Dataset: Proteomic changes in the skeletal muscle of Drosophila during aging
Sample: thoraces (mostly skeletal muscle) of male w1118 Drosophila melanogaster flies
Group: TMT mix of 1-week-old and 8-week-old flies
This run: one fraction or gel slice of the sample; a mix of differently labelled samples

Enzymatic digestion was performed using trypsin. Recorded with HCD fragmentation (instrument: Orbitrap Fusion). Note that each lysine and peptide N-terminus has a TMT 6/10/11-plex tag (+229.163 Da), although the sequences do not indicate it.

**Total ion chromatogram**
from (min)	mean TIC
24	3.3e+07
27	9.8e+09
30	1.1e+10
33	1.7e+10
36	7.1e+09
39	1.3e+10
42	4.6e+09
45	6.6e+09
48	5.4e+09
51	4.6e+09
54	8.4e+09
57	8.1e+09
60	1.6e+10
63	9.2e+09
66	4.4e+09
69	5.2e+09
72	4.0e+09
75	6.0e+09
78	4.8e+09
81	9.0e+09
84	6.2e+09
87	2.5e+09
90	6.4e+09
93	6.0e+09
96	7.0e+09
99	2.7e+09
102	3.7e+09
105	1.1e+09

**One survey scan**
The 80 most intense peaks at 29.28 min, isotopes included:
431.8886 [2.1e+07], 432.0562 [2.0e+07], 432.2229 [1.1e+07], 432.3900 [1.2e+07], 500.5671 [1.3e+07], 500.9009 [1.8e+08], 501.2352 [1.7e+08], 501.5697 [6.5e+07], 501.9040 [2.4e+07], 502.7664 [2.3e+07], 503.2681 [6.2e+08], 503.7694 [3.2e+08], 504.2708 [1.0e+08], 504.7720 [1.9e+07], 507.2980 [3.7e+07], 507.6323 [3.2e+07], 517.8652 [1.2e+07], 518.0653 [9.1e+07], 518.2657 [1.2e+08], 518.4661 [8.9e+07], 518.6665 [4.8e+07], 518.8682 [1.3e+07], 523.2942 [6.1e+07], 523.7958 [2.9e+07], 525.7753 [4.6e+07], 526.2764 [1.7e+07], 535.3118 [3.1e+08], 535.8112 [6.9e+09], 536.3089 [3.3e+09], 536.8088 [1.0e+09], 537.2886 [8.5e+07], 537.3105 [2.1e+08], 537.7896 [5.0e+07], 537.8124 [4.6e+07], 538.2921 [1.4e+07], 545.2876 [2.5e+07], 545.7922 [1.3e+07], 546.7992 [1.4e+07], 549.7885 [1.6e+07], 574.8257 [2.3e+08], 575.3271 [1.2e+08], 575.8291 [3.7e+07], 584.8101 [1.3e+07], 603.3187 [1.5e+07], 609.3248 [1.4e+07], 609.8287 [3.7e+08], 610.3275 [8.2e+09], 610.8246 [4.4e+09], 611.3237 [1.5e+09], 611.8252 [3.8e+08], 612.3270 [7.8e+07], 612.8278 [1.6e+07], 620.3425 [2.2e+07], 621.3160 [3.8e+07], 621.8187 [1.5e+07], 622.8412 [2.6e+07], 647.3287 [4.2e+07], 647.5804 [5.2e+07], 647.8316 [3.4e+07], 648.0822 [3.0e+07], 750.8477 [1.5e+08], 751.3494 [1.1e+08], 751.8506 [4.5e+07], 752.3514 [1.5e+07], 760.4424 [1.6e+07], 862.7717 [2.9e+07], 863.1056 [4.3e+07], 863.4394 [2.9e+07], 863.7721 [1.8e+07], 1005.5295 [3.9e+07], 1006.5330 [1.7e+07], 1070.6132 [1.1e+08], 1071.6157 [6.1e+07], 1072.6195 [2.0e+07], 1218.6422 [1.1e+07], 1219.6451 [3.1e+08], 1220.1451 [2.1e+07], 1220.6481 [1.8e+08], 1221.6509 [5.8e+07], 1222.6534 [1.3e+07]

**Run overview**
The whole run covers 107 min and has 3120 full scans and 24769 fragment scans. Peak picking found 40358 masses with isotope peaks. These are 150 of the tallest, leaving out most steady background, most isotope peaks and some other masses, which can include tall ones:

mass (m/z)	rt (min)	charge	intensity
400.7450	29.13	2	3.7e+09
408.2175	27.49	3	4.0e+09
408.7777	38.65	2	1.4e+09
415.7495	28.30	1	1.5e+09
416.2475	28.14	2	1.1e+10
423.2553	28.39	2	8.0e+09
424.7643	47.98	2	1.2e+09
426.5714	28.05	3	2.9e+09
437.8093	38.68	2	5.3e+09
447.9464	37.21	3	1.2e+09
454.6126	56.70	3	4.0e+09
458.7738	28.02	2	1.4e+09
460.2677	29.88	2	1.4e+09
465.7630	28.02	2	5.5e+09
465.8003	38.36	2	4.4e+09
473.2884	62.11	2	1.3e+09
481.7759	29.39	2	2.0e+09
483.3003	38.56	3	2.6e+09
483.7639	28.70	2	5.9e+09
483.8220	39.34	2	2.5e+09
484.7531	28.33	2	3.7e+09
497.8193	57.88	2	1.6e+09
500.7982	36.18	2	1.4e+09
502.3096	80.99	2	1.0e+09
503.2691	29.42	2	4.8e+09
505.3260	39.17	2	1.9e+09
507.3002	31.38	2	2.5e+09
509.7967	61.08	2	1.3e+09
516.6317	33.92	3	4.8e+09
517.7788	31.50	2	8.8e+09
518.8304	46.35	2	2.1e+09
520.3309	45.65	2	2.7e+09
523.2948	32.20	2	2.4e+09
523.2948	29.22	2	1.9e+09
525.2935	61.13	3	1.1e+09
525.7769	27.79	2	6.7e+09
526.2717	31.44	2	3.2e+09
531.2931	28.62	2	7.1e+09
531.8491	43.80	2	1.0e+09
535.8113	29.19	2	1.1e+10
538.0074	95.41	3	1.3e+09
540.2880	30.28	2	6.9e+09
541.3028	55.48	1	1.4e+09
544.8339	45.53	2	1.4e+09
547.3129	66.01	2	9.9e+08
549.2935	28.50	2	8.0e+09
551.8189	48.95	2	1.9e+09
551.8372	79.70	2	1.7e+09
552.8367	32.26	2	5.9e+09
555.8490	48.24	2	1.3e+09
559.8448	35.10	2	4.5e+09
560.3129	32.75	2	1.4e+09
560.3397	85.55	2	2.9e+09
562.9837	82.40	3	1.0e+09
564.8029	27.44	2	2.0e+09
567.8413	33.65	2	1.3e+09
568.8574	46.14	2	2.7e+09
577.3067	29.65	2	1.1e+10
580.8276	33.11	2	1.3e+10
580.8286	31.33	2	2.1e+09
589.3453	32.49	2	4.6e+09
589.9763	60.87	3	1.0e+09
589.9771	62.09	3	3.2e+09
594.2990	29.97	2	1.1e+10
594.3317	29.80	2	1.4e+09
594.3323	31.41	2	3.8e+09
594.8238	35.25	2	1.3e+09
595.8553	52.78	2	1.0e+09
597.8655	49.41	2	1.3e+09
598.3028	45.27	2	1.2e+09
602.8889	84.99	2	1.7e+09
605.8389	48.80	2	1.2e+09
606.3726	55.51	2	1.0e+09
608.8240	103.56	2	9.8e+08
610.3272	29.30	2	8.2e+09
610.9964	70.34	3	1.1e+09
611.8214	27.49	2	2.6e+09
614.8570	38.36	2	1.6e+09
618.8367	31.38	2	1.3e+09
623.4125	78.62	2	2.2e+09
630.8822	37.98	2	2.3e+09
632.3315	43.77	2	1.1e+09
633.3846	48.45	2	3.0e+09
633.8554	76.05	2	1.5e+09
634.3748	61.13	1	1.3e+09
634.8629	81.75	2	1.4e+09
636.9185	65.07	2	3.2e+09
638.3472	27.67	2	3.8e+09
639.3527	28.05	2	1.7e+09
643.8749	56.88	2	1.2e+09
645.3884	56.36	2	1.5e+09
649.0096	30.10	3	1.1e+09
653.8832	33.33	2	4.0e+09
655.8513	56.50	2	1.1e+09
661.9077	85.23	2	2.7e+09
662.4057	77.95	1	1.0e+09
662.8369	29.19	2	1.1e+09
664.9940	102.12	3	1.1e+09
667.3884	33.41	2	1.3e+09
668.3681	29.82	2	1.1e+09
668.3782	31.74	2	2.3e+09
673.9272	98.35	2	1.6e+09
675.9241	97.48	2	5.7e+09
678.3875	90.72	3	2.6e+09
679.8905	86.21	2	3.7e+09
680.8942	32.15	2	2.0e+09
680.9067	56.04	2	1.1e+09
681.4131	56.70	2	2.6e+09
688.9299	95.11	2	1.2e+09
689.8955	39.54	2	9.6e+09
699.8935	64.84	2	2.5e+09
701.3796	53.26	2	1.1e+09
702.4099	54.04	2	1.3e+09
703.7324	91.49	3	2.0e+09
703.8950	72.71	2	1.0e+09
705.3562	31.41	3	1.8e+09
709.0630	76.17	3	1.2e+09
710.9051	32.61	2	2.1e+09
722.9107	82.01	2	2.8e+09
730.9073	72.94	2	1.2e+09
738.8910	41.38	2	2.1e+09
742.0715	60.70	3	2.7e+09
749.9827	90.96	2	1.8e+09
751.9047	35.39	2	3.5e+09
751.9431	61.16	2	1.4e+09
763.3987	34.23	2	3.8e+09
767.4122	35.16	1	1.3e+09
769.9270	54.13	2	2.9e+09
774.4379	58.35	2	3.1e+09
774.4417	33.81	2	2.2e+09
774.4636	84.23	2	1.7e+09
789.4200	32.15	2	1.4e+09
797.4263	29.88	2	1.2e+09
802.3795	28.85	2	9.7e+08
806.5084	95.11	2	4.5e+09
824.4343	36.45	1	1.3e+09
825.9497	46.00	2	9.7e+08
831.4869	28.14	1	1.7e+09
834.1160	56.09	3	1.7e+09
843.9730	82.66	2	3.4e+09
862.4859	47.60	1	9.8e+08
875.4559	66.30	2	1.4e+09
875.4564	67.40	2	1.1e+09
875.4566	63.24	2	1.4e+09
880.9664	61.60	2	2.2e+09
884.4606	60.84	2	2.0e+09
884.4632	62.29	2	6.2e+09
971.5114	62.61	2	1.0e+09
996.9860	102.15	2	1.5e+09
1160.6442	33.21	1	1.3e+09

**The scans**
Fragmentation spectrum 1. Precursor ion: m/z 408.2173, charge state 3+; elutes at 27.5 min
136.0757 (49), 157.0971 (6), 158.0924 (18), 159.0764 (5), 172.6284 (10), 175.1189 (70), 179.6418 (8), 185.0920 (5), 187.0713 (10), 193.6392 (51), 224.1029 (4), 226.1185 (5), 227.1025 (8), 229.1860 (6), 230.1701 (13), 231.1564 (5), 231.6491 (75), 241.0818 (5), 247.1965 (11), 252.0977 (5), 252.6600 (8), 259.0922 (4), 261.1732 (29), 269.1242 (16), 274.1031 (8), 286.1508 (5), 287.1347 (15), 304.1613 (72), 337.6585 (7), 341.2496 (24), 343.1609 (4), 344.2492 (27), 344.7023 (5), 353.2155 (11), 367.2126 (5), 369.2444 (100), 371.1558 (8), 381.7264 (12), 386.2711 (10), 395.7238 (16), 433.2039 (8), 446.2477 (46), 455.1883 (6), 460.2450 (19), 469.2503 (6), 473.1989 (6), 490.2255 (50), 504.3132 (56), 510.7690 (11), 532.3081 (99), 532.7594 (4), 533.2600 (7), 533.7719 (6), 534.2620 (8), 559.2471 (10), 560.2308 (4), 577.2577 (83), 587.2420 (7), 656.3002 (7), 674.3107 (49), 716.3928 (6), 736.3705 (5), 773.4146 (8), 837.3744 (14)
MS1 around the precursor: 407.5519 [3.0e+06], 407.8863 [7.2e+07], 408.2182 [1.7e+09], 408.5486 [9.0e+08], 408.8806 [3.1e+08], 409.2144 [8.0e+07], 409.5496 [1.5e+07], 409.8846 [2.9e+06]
Annotated peaks: 175.12 (y1 +R) | 304.16 (y2 +E) | 433.20 (y3 +E) | 490.23 (y4 +G) | 577.26 (y5 +S) | 674.31 (y6 +P) | 337.66 (y6 2+) | 837.37 (y7 +Y) | 386.27 (b1 +R) | 193.64 (b1 2+) | 367.21 (b4 2+ +YPS) | 395.72 (b5 2+ +G) | 460.25 (b6 2+ +E) | 158.09 (y1-NH3) | 286.15 (y2-H2O) | 287.13 (y2-NH3) | 473.20 (y4-NH3) | 559.25 (y5-H2O) | 560.23 (y5-NH3) | 656.30 (y6-H2O) | 532.31 (b2-NH3) | 716.39 (b4-NH3) | 773.41 (b5-NH3) | 157.10 (int PS-CO) | 159.08 (int GE-CO) | 185.09 (int PS) | 187.07 (int GE) | 241.08 (int EE-H2O) | 259.09 (int EE) | 274.10 (int SGE) | 371.16 (int PSGE) | 136.08 (immonium Y) | 230.17 (tag ion)
Suggested sequence: RYPSGEER
Match confidence: very strong, 99%
Could also be: none

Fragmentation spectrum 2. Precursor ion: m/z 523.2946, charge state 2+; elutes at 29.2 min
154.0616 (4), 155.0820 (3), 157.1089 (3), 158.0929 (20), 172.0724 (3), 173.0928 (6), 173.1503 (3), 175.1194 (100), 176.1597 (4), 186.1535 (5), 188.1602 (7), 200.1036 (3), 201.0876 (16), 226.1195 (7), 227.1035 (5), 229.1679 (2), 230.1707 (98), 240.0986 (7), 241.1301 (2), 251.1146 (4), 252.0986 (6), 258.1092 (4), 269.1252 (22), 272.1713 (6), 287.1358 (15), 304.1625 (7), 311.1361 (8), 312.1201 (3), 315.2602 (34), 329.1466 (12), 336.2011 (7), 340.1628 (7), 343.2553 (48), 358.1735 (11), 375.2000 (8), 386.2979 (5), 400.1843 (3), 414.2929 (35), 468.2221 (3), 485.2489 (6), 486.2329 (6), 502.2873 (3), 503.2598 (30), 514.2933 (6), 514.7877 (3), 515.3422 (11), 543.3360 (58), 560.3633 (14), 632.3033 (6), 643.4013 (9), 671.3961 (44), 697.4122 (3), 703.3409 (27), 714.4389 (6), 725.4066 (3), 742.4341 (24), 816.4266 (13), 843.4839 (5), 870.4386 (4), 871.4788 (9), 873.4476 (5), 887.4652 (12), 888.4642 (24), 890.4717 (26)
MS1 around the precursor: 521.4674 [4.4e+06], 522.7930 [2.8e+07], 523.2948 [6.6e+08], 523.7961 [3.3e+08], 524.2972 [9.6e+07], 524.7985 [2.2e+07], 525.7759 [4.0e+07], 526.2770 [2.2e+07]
Annotated peaks: 175.12 (y1 +R) | 304.16 (y2 +E) | 375.20 (y3 +A) | 503.26 (y4 +Q) | 632.30 (y5 +E) | 703.34 (y6 +A) | 343.26 (b1 +L) | 414.29 (b2 +A) | 543.34 (b3 +E) | 671.40 (b4 +Q) | 742.43 (b5 +A) | 871.48 (b6 +E) | 157.11 (y1-H2O) | 158.09 (y1-NH3) | 287.14 (y2-NH3) | 358.17 (y3-NH3) | 485.25 (y4-H2O) | 486.23 (y4-NH3) | 725.41 (b5-NH3) | 315.26 (a1) | 386.30 (a2) | 515.34 (a3) | 643.40 (a4) | 714.44 (a5) | 843.48 (a6) | 514.29 (precursor-H2O 2+) | 514.79 (precursor-NH3 2+) | 173.09 (int AE-CO) | 200.10 (int QA) | 201.09 (int AE) | 240.10 (int EQ-H2O) | 258.11 (int EQ) | 311.14 (int AEQ-H2O) | 329.15 (int AEQ) | 400.18 (int AEQA) | 230.17 (tag ion)
Suggested sequence: LAEQAER
Match confidence: very strong, 99%
Could also be: none

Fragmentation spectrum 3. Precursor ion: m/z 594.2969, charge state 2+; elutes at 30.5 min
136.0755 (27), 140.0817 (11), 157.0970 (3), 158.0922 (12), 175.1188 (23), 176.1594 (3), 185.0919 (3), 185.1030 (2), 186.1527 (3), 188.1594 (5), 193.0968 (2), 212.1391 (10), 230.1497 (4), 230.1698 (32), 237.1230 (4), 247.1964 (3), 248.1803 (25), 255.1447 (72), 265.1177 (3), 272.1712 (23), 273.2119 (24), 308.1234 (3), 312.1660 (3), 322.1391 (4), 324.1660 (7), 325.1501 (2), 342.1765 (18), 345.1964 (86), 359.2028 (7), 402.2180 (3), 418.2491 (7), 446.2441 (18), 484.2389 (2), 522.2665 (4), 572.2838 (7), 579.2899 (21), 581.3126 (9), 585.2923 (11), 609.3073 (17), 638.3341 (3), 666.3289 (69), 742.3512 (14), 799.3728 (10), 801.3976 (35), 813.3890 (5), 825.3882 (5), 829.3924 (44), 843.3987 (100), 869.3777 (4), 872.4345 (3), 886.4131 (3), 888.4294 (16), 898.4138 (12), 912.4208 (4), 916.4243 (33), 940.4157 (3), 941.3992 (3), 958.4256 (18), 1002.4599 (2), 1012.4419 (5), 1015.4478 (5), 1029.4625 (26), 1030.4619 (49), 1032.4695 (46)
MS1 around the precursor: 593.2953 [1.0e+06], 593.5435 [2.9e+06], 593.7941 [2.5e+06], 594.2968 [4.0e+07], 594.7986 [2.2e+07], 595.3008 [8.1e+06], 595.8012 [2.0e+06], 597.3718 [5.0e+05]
Annotated peaks: 175.12 (y1 +R) | 272.17 (y2 +P) | 359.20 (y3 +S) | 522.27 (y4 +Y) | 579.29 (y5 +G) | 742.35 (y6 +Y) | 843.40 (y7 +T) | 345.20 (b1 +D) | 446.24 (b2 +T) | 609.31 (b3 +Y) | 666.33 (b4 +G) | 829.39 (b5 +Y) | 916.42 (b6 +S) | 158.09 (y1-NH3) | 255.14 (y2-NH3) | 342.18 (y3-NH3) | 825.39 (y7-H2O) | 898.41 (b6-H2O) | 418.25 (a2) | 581.31 (a3) | 638.33 (a4) | 801.40 (a5) | 888.43 (a6) | 585.29 (precursor-H2O 2+) | 157.10 (int SP-CO) | 185.09 (int SP) | 237.12 (int TY-CO) | 265.12 (int TY) | 308.12 (int GYS) | 322.14 (int TYG) | 136.08 (immonium Y) | 230.17 (tag ion)
Suggested sequence: DTYGYSPR
Match confidence: very strong, 99%
Could also be: none

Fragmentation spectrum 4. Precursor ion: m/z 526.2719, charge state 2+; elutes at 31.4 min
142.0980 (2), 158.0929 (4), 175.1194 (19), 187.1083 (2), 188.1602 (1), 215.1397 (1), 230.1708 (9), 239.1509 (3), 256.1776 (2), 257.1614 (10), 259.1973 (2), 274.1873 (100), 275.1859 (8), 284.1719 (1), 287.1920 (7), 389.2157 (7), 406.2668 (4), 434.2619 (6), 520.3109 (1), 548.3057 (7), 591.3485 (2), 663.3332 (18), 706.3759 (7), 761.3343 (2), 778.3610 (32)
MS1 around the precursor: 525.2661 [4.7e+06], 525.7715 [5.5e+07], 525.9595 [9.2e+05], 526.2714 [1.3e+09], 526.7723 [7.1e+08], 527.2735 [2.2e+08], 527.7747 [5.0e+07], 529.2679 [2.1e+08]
Annotated peaks: 175.12 (y1 +R) | 274.19 (y2 +V) | 389.22 (y3 +D) | 287.19 (b1 +G) | 434.26 (b2 +F) | 548.31 (b3 +N) | 663.33 (b4 +D) | 778.36 (b5 +D) | 158.09 (y1-NH3) | 256.18 (y2-H2O) | 257.16 (y2-NH3) | 761.33 (b5-NH3) | 259.20 (a1) | 406.27 (a2) | 520.31 (a3) | 230.17 (tag ion)
Suggested sequence: GFNDDVR
Match confidence: very strong, 99%
Could also be: none

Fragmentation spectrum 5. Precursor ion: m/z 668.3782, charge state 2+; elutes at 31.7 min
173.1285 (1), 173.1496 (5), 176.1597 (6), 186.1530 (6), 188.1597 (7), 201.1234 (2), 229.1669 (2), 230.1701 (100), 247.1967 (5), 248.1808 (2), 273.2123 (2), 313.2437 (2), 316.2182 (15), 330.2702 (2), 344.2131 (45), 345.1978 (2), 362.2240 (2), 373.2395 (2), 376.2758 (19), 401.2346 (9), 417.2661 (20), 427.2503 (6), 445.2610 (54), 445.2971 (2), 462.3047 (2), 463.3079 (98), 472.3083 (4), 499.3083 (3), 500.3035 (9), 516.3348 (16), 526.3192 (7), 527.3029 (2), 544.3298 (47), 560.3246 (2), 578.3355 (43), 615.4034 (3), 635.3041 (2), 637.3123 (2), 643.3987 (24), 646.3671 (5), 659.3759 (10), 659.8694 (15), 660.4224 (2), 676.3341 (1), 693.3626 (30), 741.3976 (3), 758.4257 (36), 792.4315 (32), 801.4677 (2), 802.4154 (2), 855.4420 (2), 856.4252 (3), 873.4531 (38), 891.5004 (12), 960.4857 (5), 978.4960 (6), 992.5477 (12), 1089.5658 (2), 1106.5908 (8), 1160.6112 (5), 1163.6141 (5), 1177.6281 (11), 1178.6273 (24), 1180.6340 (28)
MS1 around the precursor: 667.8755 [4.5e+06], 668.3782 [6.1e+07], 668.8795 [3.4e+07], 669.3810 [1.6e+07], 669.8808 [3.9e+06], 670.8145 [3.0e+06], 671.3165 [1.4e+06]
Annotated peaks: 376.28 (y1 +K) | 463.31 (y2 +S) | 578.34 (y3 +D) | 693.36 (y4 +D) | 792.43 (y5 +V) | 891.50 (y6 +V) | 992.55 (y7 +T) | 344.21 (b1 +N) | 445.26 (b2 +T) | 544.33 (b3 +V) | 643.40 (b4 +V) | 758.43 (b5 +D) | 873.45 (b6 +D) | 960.49 (b7 +S) | 445.30 (y2-H2O) | 560.32 (y3-H2O) | 676.33 (y4-NH3) | 427.25 (b2-H2O) | 526.32 (b3-H2O) | 527.30 (b3-NH3) | 741.40 (b5-NH3) | 855.44 (b6-H2O) | 856.43 (b6-NH3) | 316.22 (a1) | 417.27 (a2) | 516.33 (a3) | 615.40 (a4) | 659.38 (precursor-H2O 2+) | 659.87 (precursor-NH3 2+) | 173.13 (int TV-CO) | 201.12 (int TV) | 230.17 (tag ion)
Suggested sequence: NTVVDDSK
Match confidence: very strong, 99%
Could also be: none

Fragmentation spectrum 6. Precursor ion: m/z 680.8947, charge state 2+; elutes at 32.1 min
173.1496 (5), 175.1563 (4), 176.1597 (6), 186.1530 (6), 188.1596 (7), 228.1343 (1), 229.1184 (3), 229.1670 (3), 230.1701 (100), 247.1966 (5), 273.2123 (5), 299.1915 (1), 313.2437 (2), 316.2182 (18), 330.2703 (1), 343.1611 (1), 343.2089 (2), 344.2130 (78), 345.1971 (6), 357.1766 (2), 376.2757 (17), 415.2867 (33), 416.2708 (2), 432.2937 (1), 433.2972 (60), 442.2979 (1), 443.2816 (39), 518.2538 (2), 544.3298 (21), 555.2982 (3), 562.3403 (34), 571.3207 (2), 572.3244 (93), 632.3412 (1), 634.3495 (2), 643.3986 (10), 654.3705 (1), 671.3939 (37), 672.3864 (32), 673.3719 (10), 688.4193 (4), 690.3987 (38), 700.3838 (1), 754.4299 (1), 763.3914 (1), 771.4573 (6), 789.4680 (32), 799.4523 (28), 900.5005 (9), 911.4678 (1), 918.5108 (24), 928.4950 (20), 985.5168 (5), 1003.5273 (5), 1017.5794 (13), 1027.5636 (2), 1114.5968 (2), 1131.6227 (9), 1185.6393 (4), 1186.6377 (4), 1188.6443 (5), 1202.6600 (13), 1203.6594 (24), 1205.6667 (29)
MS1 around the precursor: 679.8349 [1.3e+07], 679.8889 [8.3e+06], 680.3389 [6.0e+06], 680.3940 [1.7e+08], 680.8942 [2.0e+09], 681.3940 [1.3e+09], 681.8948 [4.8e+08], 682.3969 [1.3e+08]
Annotated peaks: 376.28 (y1 +K) | 433.30 (y2 +G) | 562.34 (y3 +E) | 690.40 (y4 +Q) | 789.47 (y5 +V) | 918.51 (y6 +E) | 1017.58 (y7 +V) | 344.21 (b1 +N) | 443.28 (b2 +V) | 572.32 (b3 +E) | 671.39 (b4 +V) | 799.45 (b5 +Q) | 928.50 (b6 +E) | 985.52 (b7 +G) | 416.27 (y2-NH3) | 673.37 (y4-NH3) | 771.46 (y5-H2O) | 900.50 (y6-H2O) | 555.30 (b3-NH3) | 654.37 (b4-NH3) | 911.47 (b6-NH3) | 316.22 (a1) | 415.29 (a2) | 544.33 (a3) | 643.40 (a4) | 672.39 (precursor-NH3 2+) | 228.13 (int VQ) | 229.12 (int VE) | 357.18 (int EVQ) | 230.17 (tag ion)
Suggested sequence: NVEVQEGK
Match confidence: very strong, 99%
Could also be: none

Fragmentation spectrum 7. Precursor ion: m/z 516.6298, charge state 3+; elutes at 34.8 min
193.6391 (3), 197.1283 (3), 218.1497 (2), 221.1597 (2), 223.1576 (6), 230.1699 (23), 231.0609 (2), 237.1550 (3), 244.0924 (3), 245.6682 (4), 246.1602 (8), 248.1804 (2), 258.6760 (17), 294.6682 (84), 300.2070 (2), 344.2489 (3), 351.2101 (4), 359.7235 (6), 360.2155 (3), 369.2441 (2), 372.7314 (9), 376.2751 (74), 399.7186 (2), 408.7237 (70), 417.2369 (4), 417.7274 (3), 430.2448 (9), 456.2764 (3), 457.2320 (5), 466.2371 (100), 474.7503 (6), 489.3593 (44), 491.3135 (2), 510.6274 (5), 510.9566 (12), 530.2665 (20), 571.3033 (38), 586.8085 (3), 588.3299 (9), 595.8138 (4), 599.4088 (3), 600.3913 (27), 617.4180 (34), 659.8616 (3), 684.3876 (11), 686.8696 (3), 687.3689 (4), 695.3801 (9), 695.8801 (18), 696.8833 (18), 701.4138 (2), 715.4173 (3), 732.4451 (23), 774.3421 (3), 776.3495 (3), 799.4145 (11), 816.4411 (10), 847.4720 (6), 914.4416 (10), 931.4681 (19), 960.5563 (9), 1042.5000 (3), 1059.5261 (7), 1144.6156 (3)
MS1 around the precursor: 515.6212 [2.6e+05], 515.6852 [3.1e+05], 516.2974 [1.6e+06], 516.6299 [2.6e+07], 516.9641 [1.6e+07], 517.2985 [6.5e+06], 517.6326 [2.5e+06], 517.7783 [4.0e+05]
Annotated peaks: 376.28 (y1 +K) | 489.36 (y2 +L) | 617.42 (y3 +Q) | 732.45 (y4 +D) | 847.47 (y5 +D) | 960.56 (y6 +L) | 193.64 (b1 2+ +R) | 237.16 (b2 2+ +S) | 588.33 (b3 +D) | 294.67 (b3 2+) | 701.41 (b4 +L) | 351.21 (b4 2+) | 816.44 (b5 +D) | 408.72 (b5 2+) | 931.47 (b6 +D) | 466.24 (b6 2+) | 1059.53 (b7 +Q) | 530.27 (b7 2+) | 586.81 (b8 2+ +L) | 599.41 (y3-H2O) | 600.39 (y3-NH3) | 715.42 (y4-NH3) | 456.28 (b2-NH3) | 571.30 (b3-NH3) | 684.39 (b4-NH3) | 799.41 (b5-NH3) | 399.72 (b5-H2O 2+) | 914.44 (b6-NH3) | 457.23 (b6-H2O 2+) | 1042.50 (b7-NH3) | 510.63 (precursor-H2O 3+) | 510.96 (precursor-NH3 3+) | 231.06 (int DD) | 244.09 (int DQ) | 230.17 (tag ion)
Suggested sequence: RSDLDDQLK
Match confidence: very strong, 99%
Could also be: none

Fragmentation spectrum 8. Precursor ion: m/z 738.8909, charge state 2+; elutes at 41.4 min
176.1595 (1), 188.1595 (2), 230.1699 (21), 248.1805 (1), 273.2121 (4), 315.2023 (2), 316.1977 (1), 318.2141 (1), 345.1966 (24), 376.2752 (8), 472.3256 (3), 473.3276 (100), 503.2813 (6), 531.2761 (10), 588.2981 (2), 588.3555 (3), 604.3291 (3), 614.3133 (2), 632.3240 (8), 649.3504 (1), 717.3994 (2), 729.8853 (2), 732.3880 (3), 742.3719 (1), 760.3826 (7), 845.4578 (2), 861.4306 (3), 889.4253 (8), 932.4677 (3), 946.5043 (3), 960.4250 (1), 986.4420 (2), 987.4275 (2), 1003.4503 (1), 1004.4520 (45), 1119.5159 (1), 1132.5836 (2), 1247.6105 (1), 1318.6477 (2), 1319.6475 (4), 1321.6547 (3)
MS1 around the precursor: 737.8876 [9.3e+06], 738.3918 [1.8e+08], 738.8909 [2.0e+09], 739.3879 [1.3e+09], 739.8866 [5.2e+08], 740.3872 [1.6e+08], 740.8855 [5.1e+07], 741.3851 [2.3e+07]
Annotated peaks: 376.28 (y1 +K) | 473.33 (y2 +P) | 588.36 (y3 +D) | 717.40 (y4 +E) | 845.46 (y5 +Q) | 946.50 (y6 +T) | 1132.58 (y7 +W) | 345.20 (b1 +D) | 531.28 (b2 +W) | 632.32 (b3 +T) | 760.38 (b4 +Q) | 889.43 (b5 +E) | 1004.45 (b6 +D) | 614.31 (b3-H2O) | 742.37 (b4-H2O) | 986.44 (b6-H2O) | 987.43 (b6-NH3) | 503.28 (a2) | 604.33 (a3) | 732.39 (a4) | 861.43 (a5) | 729.89 (precursor-H2O 2+) | 230.17 (tag ion)
Suggested sequence: DWTQEDPK
Match confidence: very strong, 99%
Could also be: none

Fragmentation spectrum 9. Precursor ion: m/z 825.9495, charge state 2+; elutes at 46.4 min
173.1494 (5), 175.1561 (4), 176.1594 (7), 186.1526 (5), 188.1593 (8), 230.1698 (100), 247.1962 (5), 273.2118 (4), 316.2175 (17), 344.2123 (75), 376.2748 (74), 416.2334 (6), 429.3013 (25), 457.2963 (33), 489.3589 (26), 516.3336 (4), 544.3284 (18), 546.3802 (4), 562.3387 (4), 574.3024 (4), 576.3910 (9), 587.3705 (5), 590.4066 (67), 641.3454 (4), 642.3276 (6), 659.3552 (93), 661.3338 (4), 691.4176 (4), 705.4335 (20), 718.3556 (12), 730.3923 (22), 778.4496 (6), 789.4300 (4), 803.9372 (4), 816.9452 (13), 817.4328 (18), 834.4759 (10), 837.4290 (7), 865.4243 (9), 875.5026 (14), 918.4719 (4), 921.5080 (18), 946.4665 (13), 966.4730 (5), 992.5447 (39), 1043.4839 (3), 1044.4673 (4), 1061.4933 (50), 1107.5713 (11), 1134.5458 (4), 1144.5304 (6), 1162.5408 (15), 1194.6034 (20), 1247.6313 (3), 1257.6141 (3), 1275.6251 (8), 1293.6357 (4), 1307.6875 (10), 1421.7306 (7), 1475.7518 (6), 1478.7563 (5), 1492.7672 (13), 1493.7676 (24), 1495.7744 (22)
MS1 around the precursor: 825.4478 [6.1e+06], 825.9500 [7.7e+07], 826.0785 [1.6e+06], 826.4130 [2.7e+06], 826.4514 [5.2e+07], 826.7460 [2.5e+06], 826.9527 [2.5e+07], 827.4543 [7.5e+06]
Annotated peaks: 376.27 (y1 +K) | 489.36 (y2 +L) | 590.41 (y3 +T) | 705.43 (y4 +D) | 834.48 (y5 +E) | 921.51 (y6 +S) | 992.54 (y7 +A) | 1107.57 (y8 +D) | 1194.60 (y9 +S) | 1307.69 (y10 +L) | 344.21 (b1 +N) | 457.30 (b2 +L) | 544.33 (b3 +S) | 659.36 (b4 +D) | 730.39 (b5 +A) | 946.47 (b7 +SE) | 1061.49 (b8 +D) | 1162.54 (b9 +T) | 1275.63 (b10 +L) | 641.35 (b4-H2O) | 642.33 (b4-NH3) | 1043.48 (b8-H2O) | 1044.47 (b8-NH3) | 1144.53 (b9-H2O) | 1257.61 (b10-H2O) | 316.22 (a1) | 429.30 (a2) | 516.33 (a3) | 918.47 (a7) | 1134.55 (a9) | 1247.63 (a10) | 816.95 (precursor-H2O 2+) | 230.17 (tag ion)
Suggested sequence: NLSDASEDTLK
Match confidence: very strong, 99%
Could also be: none

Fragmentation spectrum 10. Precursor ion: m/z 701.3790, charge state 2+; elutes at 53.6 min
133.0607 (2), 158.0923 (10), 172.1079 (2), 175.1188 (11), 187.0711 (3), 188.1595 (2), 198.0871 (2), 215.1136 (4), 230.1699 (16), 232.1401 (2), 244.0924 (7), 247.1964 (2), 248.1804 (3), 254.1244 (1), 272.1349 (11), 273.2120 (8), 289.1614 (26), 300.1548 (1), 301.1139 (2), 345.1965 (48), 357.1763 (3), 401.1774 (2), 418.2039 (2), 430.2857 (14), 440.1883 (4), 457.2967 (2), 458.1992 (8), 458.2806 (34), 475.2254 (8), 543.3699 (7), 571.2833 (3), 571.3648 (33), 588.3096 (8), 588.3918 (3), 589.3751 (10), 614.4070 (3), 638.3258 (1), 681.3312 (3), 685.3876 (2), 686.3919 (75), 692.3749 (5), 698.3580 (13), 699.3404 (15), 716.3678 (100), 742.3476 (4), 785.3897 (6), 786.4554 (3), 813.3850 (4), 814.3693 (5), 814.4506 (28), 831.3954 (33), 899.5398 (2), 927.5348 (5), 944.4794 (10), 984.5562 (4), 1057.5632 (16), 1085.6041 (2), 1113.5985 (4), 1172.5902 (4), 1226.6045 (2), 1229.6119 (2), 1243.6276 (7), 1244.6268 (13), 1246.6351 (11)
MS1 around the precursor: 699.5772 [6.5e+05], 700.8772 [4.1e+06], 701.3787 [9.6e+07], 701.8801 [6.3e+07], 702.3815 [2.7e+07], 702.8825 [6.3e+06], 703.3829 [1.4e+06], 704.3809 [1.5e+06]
Annotated peaks: 175.12 (y1 +R) | 232.14 (y2 +G) | 289.16 (y3 +G) | 418.20 (y4 +E) | 475.23 (y5 +G) | 588.31 (y6 +I) | 716.37 (y7 +Q) | 831.40 (y8 +D) | 944.48 (y9 +L) | 1057.56 (y10 +L) | 345.20 (b1 +D) | 458.28 (b2 +L) | 571.36 (b3 +L) | 686.39 (b4 +D) | 814.45 (b5 +Q) | 927.53 (b6 +I) | 984.56 (b7 +G) | 1113.60 (b8 +E) | 158.09 (y1-NH3) | 215.11 (y2-NH3) | 272.13 (y3-NH3) | 401.18 (y4-NH3) | 458.20 (y5-NH3) | 571.28 (y6-NH3) | 698.36 (y7-H2O) | 699.34 (y7-NH3) | 813.39 (y8-H2O) | 814.37 (y8-NH3) | 430.29 (a2) | 543.37 (a3) | 786.46 (a5) | 899.54 (a6) | 1085.60 (a8) | 692.37 (precursor-H2O 2+) | 187.07 (int GE) | 244.09 (int DQ) | 300.15 (int IGE) | 301.11 (int GEGG) | 357.18 (int LDQ) | 230.17 (tag ion)
Suggested sequence: DLLDQIGEGGR
Match confidence: very strong, 99%
Could also be: none

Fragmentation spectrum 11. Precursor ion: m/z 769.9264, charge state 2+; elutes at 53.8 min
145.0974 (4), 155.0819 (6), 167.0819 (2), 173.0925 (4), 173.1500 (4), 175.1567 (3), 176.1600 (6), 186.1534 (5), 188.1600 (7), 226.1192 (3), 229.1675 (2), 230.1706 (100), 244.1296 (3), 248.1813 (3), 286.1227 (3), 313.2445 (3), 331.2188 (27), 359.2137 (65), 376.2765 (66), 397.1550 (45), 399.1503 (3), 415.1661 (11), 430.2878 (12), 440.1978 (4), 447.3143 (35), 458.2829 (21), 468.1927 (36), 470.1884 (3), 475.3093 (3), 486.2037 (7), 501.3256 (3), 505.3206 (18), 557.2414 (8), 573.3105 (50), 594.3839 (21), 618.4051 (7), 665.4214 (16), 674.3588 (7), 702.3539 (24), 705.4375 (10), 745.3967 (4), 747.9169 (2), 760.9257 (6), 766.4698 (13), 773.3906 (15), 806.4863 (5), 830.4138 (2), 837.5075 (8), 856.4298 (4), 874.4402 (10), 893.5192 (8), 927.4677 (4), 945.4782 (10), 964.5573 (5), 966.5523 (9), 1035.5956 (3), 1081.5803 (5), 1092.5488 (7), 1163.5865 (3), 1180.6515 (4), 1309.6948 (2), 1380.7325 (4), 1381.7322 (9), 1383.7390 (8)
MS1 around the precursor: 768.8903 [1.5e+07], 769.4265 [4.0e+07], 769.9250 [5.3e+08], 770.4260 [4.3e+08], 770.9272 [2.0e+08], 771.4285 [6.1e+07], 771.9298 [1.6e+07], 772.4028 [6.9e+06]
Annotated peaks: 376.28 (y1 +K) | 447.31 (y2 +A) | 594.38 (y3 +F) | 665.42 (y4 +A) | 766.47 (y5 +T) | 837.51 (y6 +A) | 966.55 (y7 +E) | 1081.58 (y8 +D) | 1180.65 (y9 +V) | 359.21 (b1 +E) | 458.28 (b2 +V) | 573.31 (b3 +D) | 702.35 (b4 +E) | 773.39 (b5 +A) | 874.44 (b6 +T) | 945.48 (b7 +A) | 1092.55 (b8 +F) | 1163.59 (b9 +A) | 856.43 (b6-H2O) | 927.47 (b7-H2O) | 331.22 (a1) | 430.29 (a2) | 674.36 (a4) | 745.40 (a5) | 760.93 (precursor-H2O 2+) | 145.10 (int AT-CO) | 155.08 (int AT-H2O) | 173.09 (int AT) | 226.12 (int ATA-H2O) | 244.13 (int ATA) | 230.17 (tag ion)
Suggested sequence: EVDEATAFAK
Match confidence: very strong, 99%
Could also be: none

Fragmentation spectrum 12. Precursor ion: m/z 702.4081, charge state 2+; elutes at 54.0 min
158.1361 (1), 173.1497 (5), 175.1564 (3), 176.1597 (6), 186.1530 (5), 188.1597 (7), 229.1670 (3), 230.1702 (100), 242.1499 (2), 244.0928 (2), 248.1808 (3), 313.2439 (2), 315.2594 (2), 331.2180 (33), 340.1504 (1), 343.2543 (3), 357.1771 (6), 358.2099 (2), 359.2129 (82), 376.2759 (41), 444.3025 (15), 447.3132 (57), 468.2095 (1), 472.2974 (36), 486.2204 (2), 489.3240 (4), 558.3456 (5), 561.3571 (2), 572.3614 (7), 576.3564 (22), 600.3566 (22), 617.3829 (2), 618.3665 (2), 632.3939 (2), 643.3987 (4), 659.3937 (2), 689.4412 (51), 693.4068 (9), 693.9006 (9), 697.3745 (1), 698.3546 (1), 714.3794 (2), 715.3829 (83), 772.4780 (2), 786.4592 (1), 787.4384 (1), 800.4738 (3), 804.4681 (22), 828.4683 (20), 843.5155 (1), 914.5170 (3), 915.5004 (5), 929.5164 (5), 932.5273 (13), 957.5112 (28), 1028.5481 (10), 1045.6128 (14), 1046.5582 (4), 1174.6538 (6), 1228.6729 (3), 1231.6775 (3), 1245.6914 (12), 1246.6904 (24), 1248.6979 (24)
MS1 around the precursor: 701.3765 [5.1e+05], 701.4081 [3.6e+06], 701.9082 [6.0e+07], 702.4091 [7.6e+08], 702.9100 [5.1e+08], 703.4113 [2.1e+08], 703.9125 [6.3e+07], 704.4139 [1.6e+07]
Annotated peaks: 376.28 (y1 +K) | 447.31 (y2 +A) | 576.36 (y3 +E) | 689.44 (y4 +L) | 804.47 (y5 +D) | 932.53 (y6 +Q) | 1045.61 (y7 +L) | 359.21 (b1 +E) | 472.30 (b2 +L) | 600.36 (b3 +Q) | 715.38 (b4 +D) | 828.47 (b5 +L) | 957.51 (b6 +E) | 1028.55 (b7 +A) | 558.35 (y3-H2O) | 786.46 (y5-H2O) | 787.44 (y5-NH3) | 914.52 (y6-H2O) | 915.50 (y6-NH3) | 697.37 (b4-H2O) | 698.35 (b4-NH3) | 331.22 (a1) | 444.30 (a2) | 572.36 (a3) | 800.47 (a5) | 929.52 (a6) | 693.41 (precursor-H2O 2+) | 693.90 (precursor-NH3 2+) | 242.15 (int LQ) | 244.09 (int QD) | 357.18 (int LQD) | 486.22 (int QDLE) | 230.17 (tag ion)
Suggested sequence: ELQDLEAK
Match confidence: very strong, 99%
Could also be: none
Likely co-fragmented peptide: LTNTLANAK/2 at m/z 702.43, with 561.36 (y3) | 632.39 (y4) | 659.39 (b4) | 772.48 (b5) | 843.52 (b6)

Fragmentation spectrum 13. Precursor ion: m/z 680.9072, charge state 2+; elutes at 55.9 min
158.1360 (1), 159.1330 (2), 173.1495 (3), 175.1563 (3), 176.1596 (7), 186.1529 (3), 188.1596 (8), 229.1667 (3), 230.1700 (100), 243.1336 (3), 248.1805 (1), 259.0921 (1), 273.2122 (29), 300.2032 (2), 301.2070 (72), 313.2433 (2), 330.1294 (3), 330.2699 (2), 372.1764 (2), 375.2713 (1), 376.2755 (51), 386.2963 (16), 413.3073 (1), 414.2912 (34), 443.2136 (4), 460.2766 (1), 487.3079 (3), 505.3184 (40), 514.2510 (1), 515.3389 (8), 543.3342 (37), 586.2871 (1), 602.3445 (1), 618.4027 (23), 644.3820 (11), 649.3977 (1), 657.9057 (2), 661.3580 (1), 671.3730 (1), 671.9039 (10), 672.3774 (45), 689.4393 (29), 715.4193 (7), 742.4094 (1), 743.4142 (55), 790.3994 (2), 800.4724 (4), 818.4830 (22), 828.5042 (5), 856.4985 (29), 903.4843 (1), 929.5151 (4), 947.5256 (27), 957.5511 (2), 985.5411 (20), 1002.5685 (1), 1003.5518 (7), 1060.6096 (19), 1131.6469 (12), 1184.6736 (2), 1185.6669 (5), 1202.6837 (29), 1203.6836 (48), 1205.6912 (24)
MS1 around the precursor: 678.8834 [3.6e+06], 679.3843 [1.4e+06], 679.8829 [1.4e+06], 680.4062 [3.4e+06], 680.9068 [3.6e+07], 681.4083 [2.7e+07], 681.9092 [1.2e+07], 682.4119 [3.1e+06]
Annotated peaks: 376.28 (y1 +K) | 505.32 (y2 +E) | 618.40 (y3 +I) | 689.44 (y4 +A) | 818.48 (y5 +E) | 947.53 (y6 +E) | 1060.61 (y7 +I) | 301.21 (b1 +A) | 414.29 (b2 +I) | 543.33 (b3 +E) | 672.38 (b4 +E) | 743.41 (b5 +A) | 856.50 (b6 +I) | 985.54 (b7 +E) | 487.31 (y2-H2O) | 800.47 (y5-H2O) | 929.52 (y6-H2O) | 273.21 (a1) | 386.30 (a2) | 515.34 (a3) | 644.38 (a4) | 715.42 (a5) | 828.50 (a6) | 957.55 (a7) | 671.90 (precursor-H2O 2+) | 243.13 (int IE) | 259.09 (int EE) | 330.13 (int EEA) | 372.18 (int IEE) | 443.21 (int IEEA) | 230.17 (tag ion)
Suggested sequence: AIEEAIEK
Match confidence: very strong, 99%
Could also be: none

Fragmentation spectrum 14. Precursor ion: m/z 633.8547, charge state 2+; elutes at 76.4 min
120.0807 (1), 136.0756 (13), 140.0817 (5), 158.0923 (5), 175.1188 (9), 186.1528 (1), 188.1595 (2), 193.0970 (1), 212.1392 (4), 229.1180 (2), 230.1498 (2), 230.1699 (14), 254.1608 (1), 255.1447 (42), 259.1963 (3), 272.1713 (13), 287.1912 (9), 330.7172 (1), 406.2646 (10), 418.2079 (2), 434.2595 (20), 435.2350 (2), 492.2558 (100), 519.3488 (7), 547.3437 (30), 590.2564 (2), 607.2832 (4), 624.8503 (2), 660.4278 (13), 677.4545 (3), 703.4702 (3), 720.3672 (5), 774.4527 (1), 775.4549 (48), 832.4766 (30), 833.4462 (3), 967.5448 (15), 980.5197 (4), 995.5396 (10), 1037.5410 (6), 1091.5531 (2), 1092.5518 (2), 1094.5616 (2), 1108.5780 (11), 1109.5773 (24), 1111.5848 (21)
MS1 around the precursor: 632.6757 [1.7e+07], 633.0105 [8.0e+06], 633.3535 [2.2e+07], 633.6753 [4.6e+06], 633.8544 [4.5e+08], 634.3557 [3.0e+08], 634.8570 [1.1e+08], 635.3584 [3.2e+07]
Annotated peaks: 175.12 (y1 +R) | 272.17 (y2 +P) | 435.24 (y3 +Y) | 492.26 (y4 +G) | 607.28 (y5 +D) | 720.37 (y6 +I) | 833.45 (y7 +L) | 980.52 (y8 +F) | 287.19 (b1 +G) | 434.26 (b2 +F) | 547.34 (b3 +L) | 660.43 (b4 +I) | 775.45 (b5 +D) | 832.48 (b6 +G) | 995.54 (b7 +Y) | 158.09 (y1-NH3) | 254.16 (y2-H2O) | 255.14 (y2-NH3) | 418.21 (y3-NH3) | 590.26 (y5-NH3) | 259.20 (a1) | 406.26 (a2) | 519.35 (a3) | 967.54 (a7) | 624.85 (precursor-H2O 2+) | 229.12 (int ID) | 120.08 (immonium F) | 136.08 (immonium Y) | 230.17 (tag ion)
Suggested sequence: GFLIDGYPR
Match confidence: very strong, 99%
Could also be: none

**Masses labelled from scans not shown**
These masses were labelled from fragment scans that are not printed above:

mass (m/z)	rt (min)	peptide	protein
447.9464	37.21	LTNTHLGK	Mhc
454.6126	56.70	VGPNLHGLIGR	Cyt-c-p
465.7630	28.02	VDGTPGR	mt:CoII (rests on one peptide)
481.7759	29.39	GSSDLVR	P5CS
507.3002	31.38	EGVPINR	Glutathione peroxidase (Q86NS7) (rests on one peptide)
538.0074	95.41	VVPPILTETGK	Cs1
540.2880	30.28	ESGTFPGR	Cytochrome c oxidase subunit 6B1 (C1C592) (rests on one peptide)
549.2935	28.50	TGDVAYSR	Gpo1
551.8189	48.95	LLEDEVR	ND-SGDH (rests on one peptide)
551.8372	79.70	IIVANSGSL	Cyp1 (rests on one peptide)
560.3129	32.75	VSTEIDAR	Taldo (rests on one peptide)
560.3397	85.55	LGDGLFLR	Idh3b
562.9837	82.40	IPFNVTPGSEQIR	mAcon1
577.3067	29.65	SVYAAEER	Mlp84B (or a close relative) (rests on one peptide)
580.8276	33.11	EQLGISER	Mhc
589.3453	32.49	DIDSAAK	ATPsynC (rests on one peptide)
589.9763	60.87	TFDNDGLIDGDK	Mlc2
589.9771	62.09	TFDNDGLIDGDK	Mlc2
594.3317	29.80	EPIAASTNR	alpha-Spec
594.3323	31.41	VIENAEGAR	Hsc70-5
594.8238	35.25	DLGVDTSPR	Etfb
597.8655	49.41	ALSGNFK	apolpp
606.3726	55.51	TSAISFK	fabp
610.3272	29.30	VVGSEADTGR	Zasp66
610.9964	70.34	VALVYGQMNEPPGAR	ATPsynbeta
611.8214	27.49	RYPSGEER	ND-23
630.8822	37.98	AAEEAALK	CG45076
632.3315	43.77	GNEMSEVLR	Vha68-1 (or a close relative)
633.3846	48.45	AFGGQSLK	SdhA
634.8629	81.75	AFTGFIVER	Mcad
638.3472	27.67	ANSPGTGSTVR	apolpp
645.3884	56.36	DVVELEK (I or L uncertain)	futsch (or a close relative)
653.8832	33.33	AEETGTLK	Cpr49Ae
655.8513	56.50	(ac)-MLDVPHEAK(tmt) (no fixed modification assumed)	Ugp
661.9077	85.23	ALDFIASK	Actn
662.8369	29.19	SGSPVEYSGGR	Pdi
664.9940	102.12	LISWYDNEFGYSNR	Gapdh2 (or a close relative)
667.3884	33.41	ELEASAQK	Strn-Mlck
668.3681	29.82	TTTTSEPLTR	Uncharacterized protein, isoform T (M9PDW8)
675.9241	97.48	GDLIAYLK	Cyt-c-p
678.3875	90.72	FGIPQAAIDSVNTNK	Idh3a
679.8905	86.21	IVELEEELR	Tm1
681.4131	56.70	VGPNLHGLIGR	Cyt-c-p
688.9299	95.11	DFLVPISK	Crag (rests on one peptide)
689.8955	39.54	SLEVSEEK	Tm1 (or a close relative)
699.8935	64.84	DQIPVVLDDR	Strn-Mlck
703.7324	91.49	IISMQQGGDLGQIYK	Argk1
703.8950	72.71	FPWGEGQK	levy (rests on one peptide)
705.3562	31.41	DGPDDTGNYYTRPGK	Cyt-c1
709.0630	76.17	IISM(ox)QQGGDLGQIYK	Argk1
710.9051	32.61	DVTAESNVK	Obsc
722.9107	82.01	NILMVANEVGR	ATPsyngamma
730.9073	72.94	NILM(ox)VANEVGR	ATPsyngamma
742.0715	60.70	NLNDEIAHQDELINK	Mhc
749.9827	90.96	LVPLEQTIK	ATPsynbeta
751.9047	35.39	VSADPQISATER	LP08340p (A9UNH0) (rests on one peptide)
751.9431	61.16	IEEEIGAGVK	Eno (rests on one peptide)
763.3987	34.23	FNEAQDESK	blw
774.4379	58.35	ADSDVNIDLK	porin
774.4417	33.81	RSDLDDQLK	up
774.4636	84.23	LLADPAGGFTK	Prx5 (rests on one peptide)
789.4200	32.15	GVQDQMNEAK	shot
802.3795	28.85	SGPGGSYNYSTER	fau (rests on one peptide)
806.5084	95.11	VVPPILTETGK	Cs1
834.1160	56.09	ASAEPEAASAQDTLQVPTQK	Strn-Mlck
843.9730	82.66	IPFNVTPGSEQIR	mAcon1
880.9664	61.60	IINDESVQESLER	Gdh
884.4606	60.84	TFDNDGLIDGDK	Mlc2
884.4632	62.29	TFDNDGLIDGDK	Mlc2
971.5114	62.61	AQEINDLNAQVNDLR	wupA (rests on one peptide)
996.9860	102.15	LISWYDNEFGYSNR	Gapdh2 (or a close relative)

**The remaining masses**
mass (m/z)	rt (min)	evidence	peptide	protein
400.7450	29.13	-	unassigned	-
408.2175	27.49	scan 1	RYPSGEER	ND-23
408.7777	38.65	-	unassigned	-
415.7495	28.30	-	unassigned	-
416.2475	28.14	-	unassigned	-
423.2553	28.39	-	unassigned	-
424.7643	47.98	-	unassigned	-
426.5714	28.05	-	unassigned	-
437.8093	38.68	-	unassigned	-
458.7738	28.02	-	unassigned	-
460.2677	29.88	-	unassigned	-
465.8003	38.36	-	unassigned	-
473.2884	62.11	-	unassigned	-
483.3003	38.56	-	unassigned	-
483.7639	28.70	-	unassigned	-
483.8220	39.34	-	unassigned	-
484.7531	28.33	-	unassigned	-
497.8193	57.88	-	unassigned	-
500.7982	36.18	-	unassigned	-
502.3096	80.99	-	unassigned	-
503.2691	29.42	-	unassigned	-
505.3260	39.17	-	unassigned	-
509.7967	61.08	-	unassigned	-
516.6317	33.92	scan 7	RSDLDDQLK	up
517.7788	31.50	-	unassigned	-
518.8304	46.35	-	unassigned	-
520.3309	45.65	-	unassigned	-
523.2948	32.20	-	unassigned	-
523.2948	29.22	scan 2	LAEQAER	14-3-3epsilon
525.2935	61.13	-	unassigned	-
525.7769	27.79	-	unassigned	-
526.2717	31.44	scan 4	GFNDDVR	Mitofilin
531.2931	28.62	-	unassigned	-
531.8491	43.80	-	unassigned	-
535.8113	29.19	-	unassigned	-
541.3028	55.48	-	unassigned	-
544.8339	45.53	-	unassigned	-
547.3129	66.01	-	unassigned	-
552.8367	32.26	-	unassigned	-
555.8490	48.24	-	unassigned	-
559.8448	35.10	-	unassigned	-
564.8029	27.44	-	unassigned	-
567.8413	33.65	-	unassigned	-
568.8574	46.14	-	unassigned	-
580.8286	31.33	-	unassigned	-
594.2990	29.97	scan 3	DTYGYSPR	Mf5 protein (Q9VFC7)
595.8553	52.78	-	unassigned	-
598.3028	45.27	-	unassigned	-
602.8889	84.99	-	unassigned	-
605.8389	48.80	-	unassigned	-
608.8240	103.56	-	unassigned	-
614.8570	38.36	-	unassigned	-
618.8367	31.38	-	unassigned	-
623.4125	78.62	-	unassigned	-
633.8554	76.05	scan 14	GFLIDGYPR	Ak1
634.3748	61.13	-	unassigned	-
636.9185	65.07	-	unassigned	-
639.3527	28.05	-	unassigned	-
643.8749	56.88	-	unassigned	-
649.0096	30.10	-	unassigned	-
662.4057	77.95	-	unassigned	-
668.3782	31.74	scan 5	NTVVDDSK	a variant or close relative of 14-3-3zeta
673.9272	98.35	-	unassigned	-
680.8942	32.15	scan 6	NVEVQEGK	Obsc
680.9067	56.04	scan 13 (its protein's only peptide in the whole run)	AIEEAIEK	Gs1 (rests on one peptide)
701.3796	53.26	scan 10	DLLDQIGEGGR	Mhc
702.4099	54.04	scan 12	ELQDLEAK	Had1
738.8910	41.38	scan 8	DWTQEDPK	ScsbetaA
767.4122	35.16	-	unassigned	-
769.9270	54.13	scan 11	EVDEATAFAK	Pdha1
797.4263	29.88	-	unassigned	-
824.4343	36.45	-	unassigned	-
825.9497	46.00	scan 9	NLSDASEDTLK	a variant or close relative of wupA
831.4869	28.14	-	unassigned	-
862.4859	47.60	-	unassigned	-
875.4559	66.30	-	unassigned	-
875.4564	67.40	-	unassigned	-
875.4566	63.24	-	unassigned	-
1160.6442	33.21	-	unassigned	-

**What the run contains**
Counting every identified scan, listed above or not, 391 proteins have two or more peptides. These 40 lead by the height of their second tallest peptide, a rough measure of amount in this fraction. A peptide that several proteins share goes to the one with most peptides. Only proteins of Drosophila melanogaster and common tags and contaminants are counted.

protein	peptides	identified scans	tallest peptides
Cytochrome c-2 (Cyt-c-p, P84029)	2	43	5.7e+09 4.0e+09
Tropomyosin-1, isoforms 33/34 (Tm1, P49455)	7	51	9.6e+09 3.7e+09 2.7e+07
Myosin heavy chain, muscle (Mhc, P05661)	37	160	1.3e+10 2.7e+09 1.2e+09
Protein Obscurin (Obsc, A8DYP0)	6	14	2.1e+09 2.0e+09 6.4e+08
Stretchin-Mlck, isoform R (Strn-Mlck, A1ZA73)	11	57	2.5e+09 1.7e+09 3.5e+08
Apolipophorins (apolpp, Q9V496)	19	54	3.8e+09 1.3e+09 9.0e+08
ATP synthase subunit beta, mitochondrial (ATPsynbeta, Q05825)	5	119	1.8e+09 1.1e+09 2.5e+07
Fatty acid-binding protein, muscle (fabp, Q8INK3)	2	13	1.0e+09 9.3e+08
Uncharacterized protein CG45076 (CG45076, C0HK92)	3	9	2.3e+09 9.1e+08 6.2e+08
Glycerol-3-phosphate dehydrogenase (Gpo1, Q7K569)	2	16	8.0e+09 9.0e+08
Uncharacterized protein, isoform T (CG3950, M9PDW8)	5	6	1.1e+09 8.8e+08 1.5e+07
Mf5 protein (Mf, Q9VFC7)	6	17	1.1e+10 8.7e+08 7.7e+08
Medium-chain specific acyl-CoA dehydrogenase, mitochondrial (Mcad, Q9VSA3)	2	47	1.4e+09 8.0e+08
Hulk, isoform F (hlk, E1JGY6)	5	44	8.8e+08 7.7e+08 8.3e+07
Complex I-49kD (ND-49, Q9V4E0)	2	11	8.0e+08 7.4e+08
Stretchin-Mlck, isoform U (Strn-Mlck, A0A0B4KG35)	11	23	1.3e+09 6.9e+08 2.2e+08
Short stop, isoform H (shot, A1Z9J3)	20	88	1.4e+09 6.6e+08 2.5e+08
Rhea, isoform B (rhea, Q9VSL8)	3	4	7.7e+08 6.4e+08 1.6e+07
Bent, isoform F (bt, D1YSG0)	23	133	7.5e+08 6.2e+08 5.2e+08
Voltage-dependent anion-selective channel (porin, Q94920)	7	33	3.1e+09 5.6e+08 9.5e+07
Trans-1,2-dihydrobenzene-1,2-diol dehydrogenase (Dmel\CG3609, Q9VQB4)	3	7	8.9e+08 5.0e+08 4.4e+07
BcDNA.GH08860 (Tps1, Q9Y119)	3	5	6.4e+08 4.4e+08 3.0e+06
Chitinase-like protein Idgf4 (Idgf4, Q9W303)	5	10	7.8e+08 4.3e+08 1.6e+08
Titin (sls, Q9I7U4)	22	108	6.2e+08 4.2e+08 3.6e+08
Calcium-transporting ATPase (PMCA, Q59DP9)	3	4	7.1e+08 3.9e+08 1.2e+06
Cytochrome c1, heme protein, mitochondrial (Cyt-c1, Q9VRL0)	4	13	1.8e+09 3.6e+08 2.1e+07
Laminin subunit beta-1 (LanB1, P11046)	2	3	4.7e+08 3.6e+08
ATP synthase subunit alpha, mitochondrial (blw, P35381)	9	20	3.8e+09 3.4e+08 1.7e+08
Aconitate hydratase, mitochondrial (mAcon1, Q9VIE8)	4	35	3.4e+09 3.2e+08 1.4e+08
L-gulonate 3-dehydrogenase (Had1, Q9VXI1)	2	13	1.3e+09 3.0e+08
V-type proton ATPase subunit C (Vha44, Q9V7N5)	2	7	6.5e+08 3.0e+08
Microtubule-associated protein futsch (futsch, Q9W596)	11	17	1.5e+09 2.9e+08 2.4e+08
Myosin regulatory light chain 2 (Mlc2, P18432)	2	50	6.2e+09 2.8e+08
Spectrin alpha chain (alpha-Spec, P13395)	12	22	1.4e+09 2.7e+08 2.6e+08
Muscle-specific protein 300 kDa (Msp300, M9MRD1)	21	38	2.6e+08 2.2e+08 2.1e+08
Heat shock protein 83 (Hsp83, P02828)	3	9	4.5e+08 2.0e+08 5.9e+07
Calcium-transporting ATPase sarcoplasmic/endoplasmic reticulum type (SERCA, P22700)	7	65	3.0e+08 1.9e+08 1.1e+08
Troponin T, skeletal muscle (up, P19351)	2	22	4.8e+09 1.9e+08
dihydrolipoyllysine-residue acetyltransferase (Dlat, Q9VM14)	4	16	2.3e+08 1.9e+08 5.6e+07
Innexin inx2 (Inx2, Q9V427)	2	7	3.0e+08 1.9e+08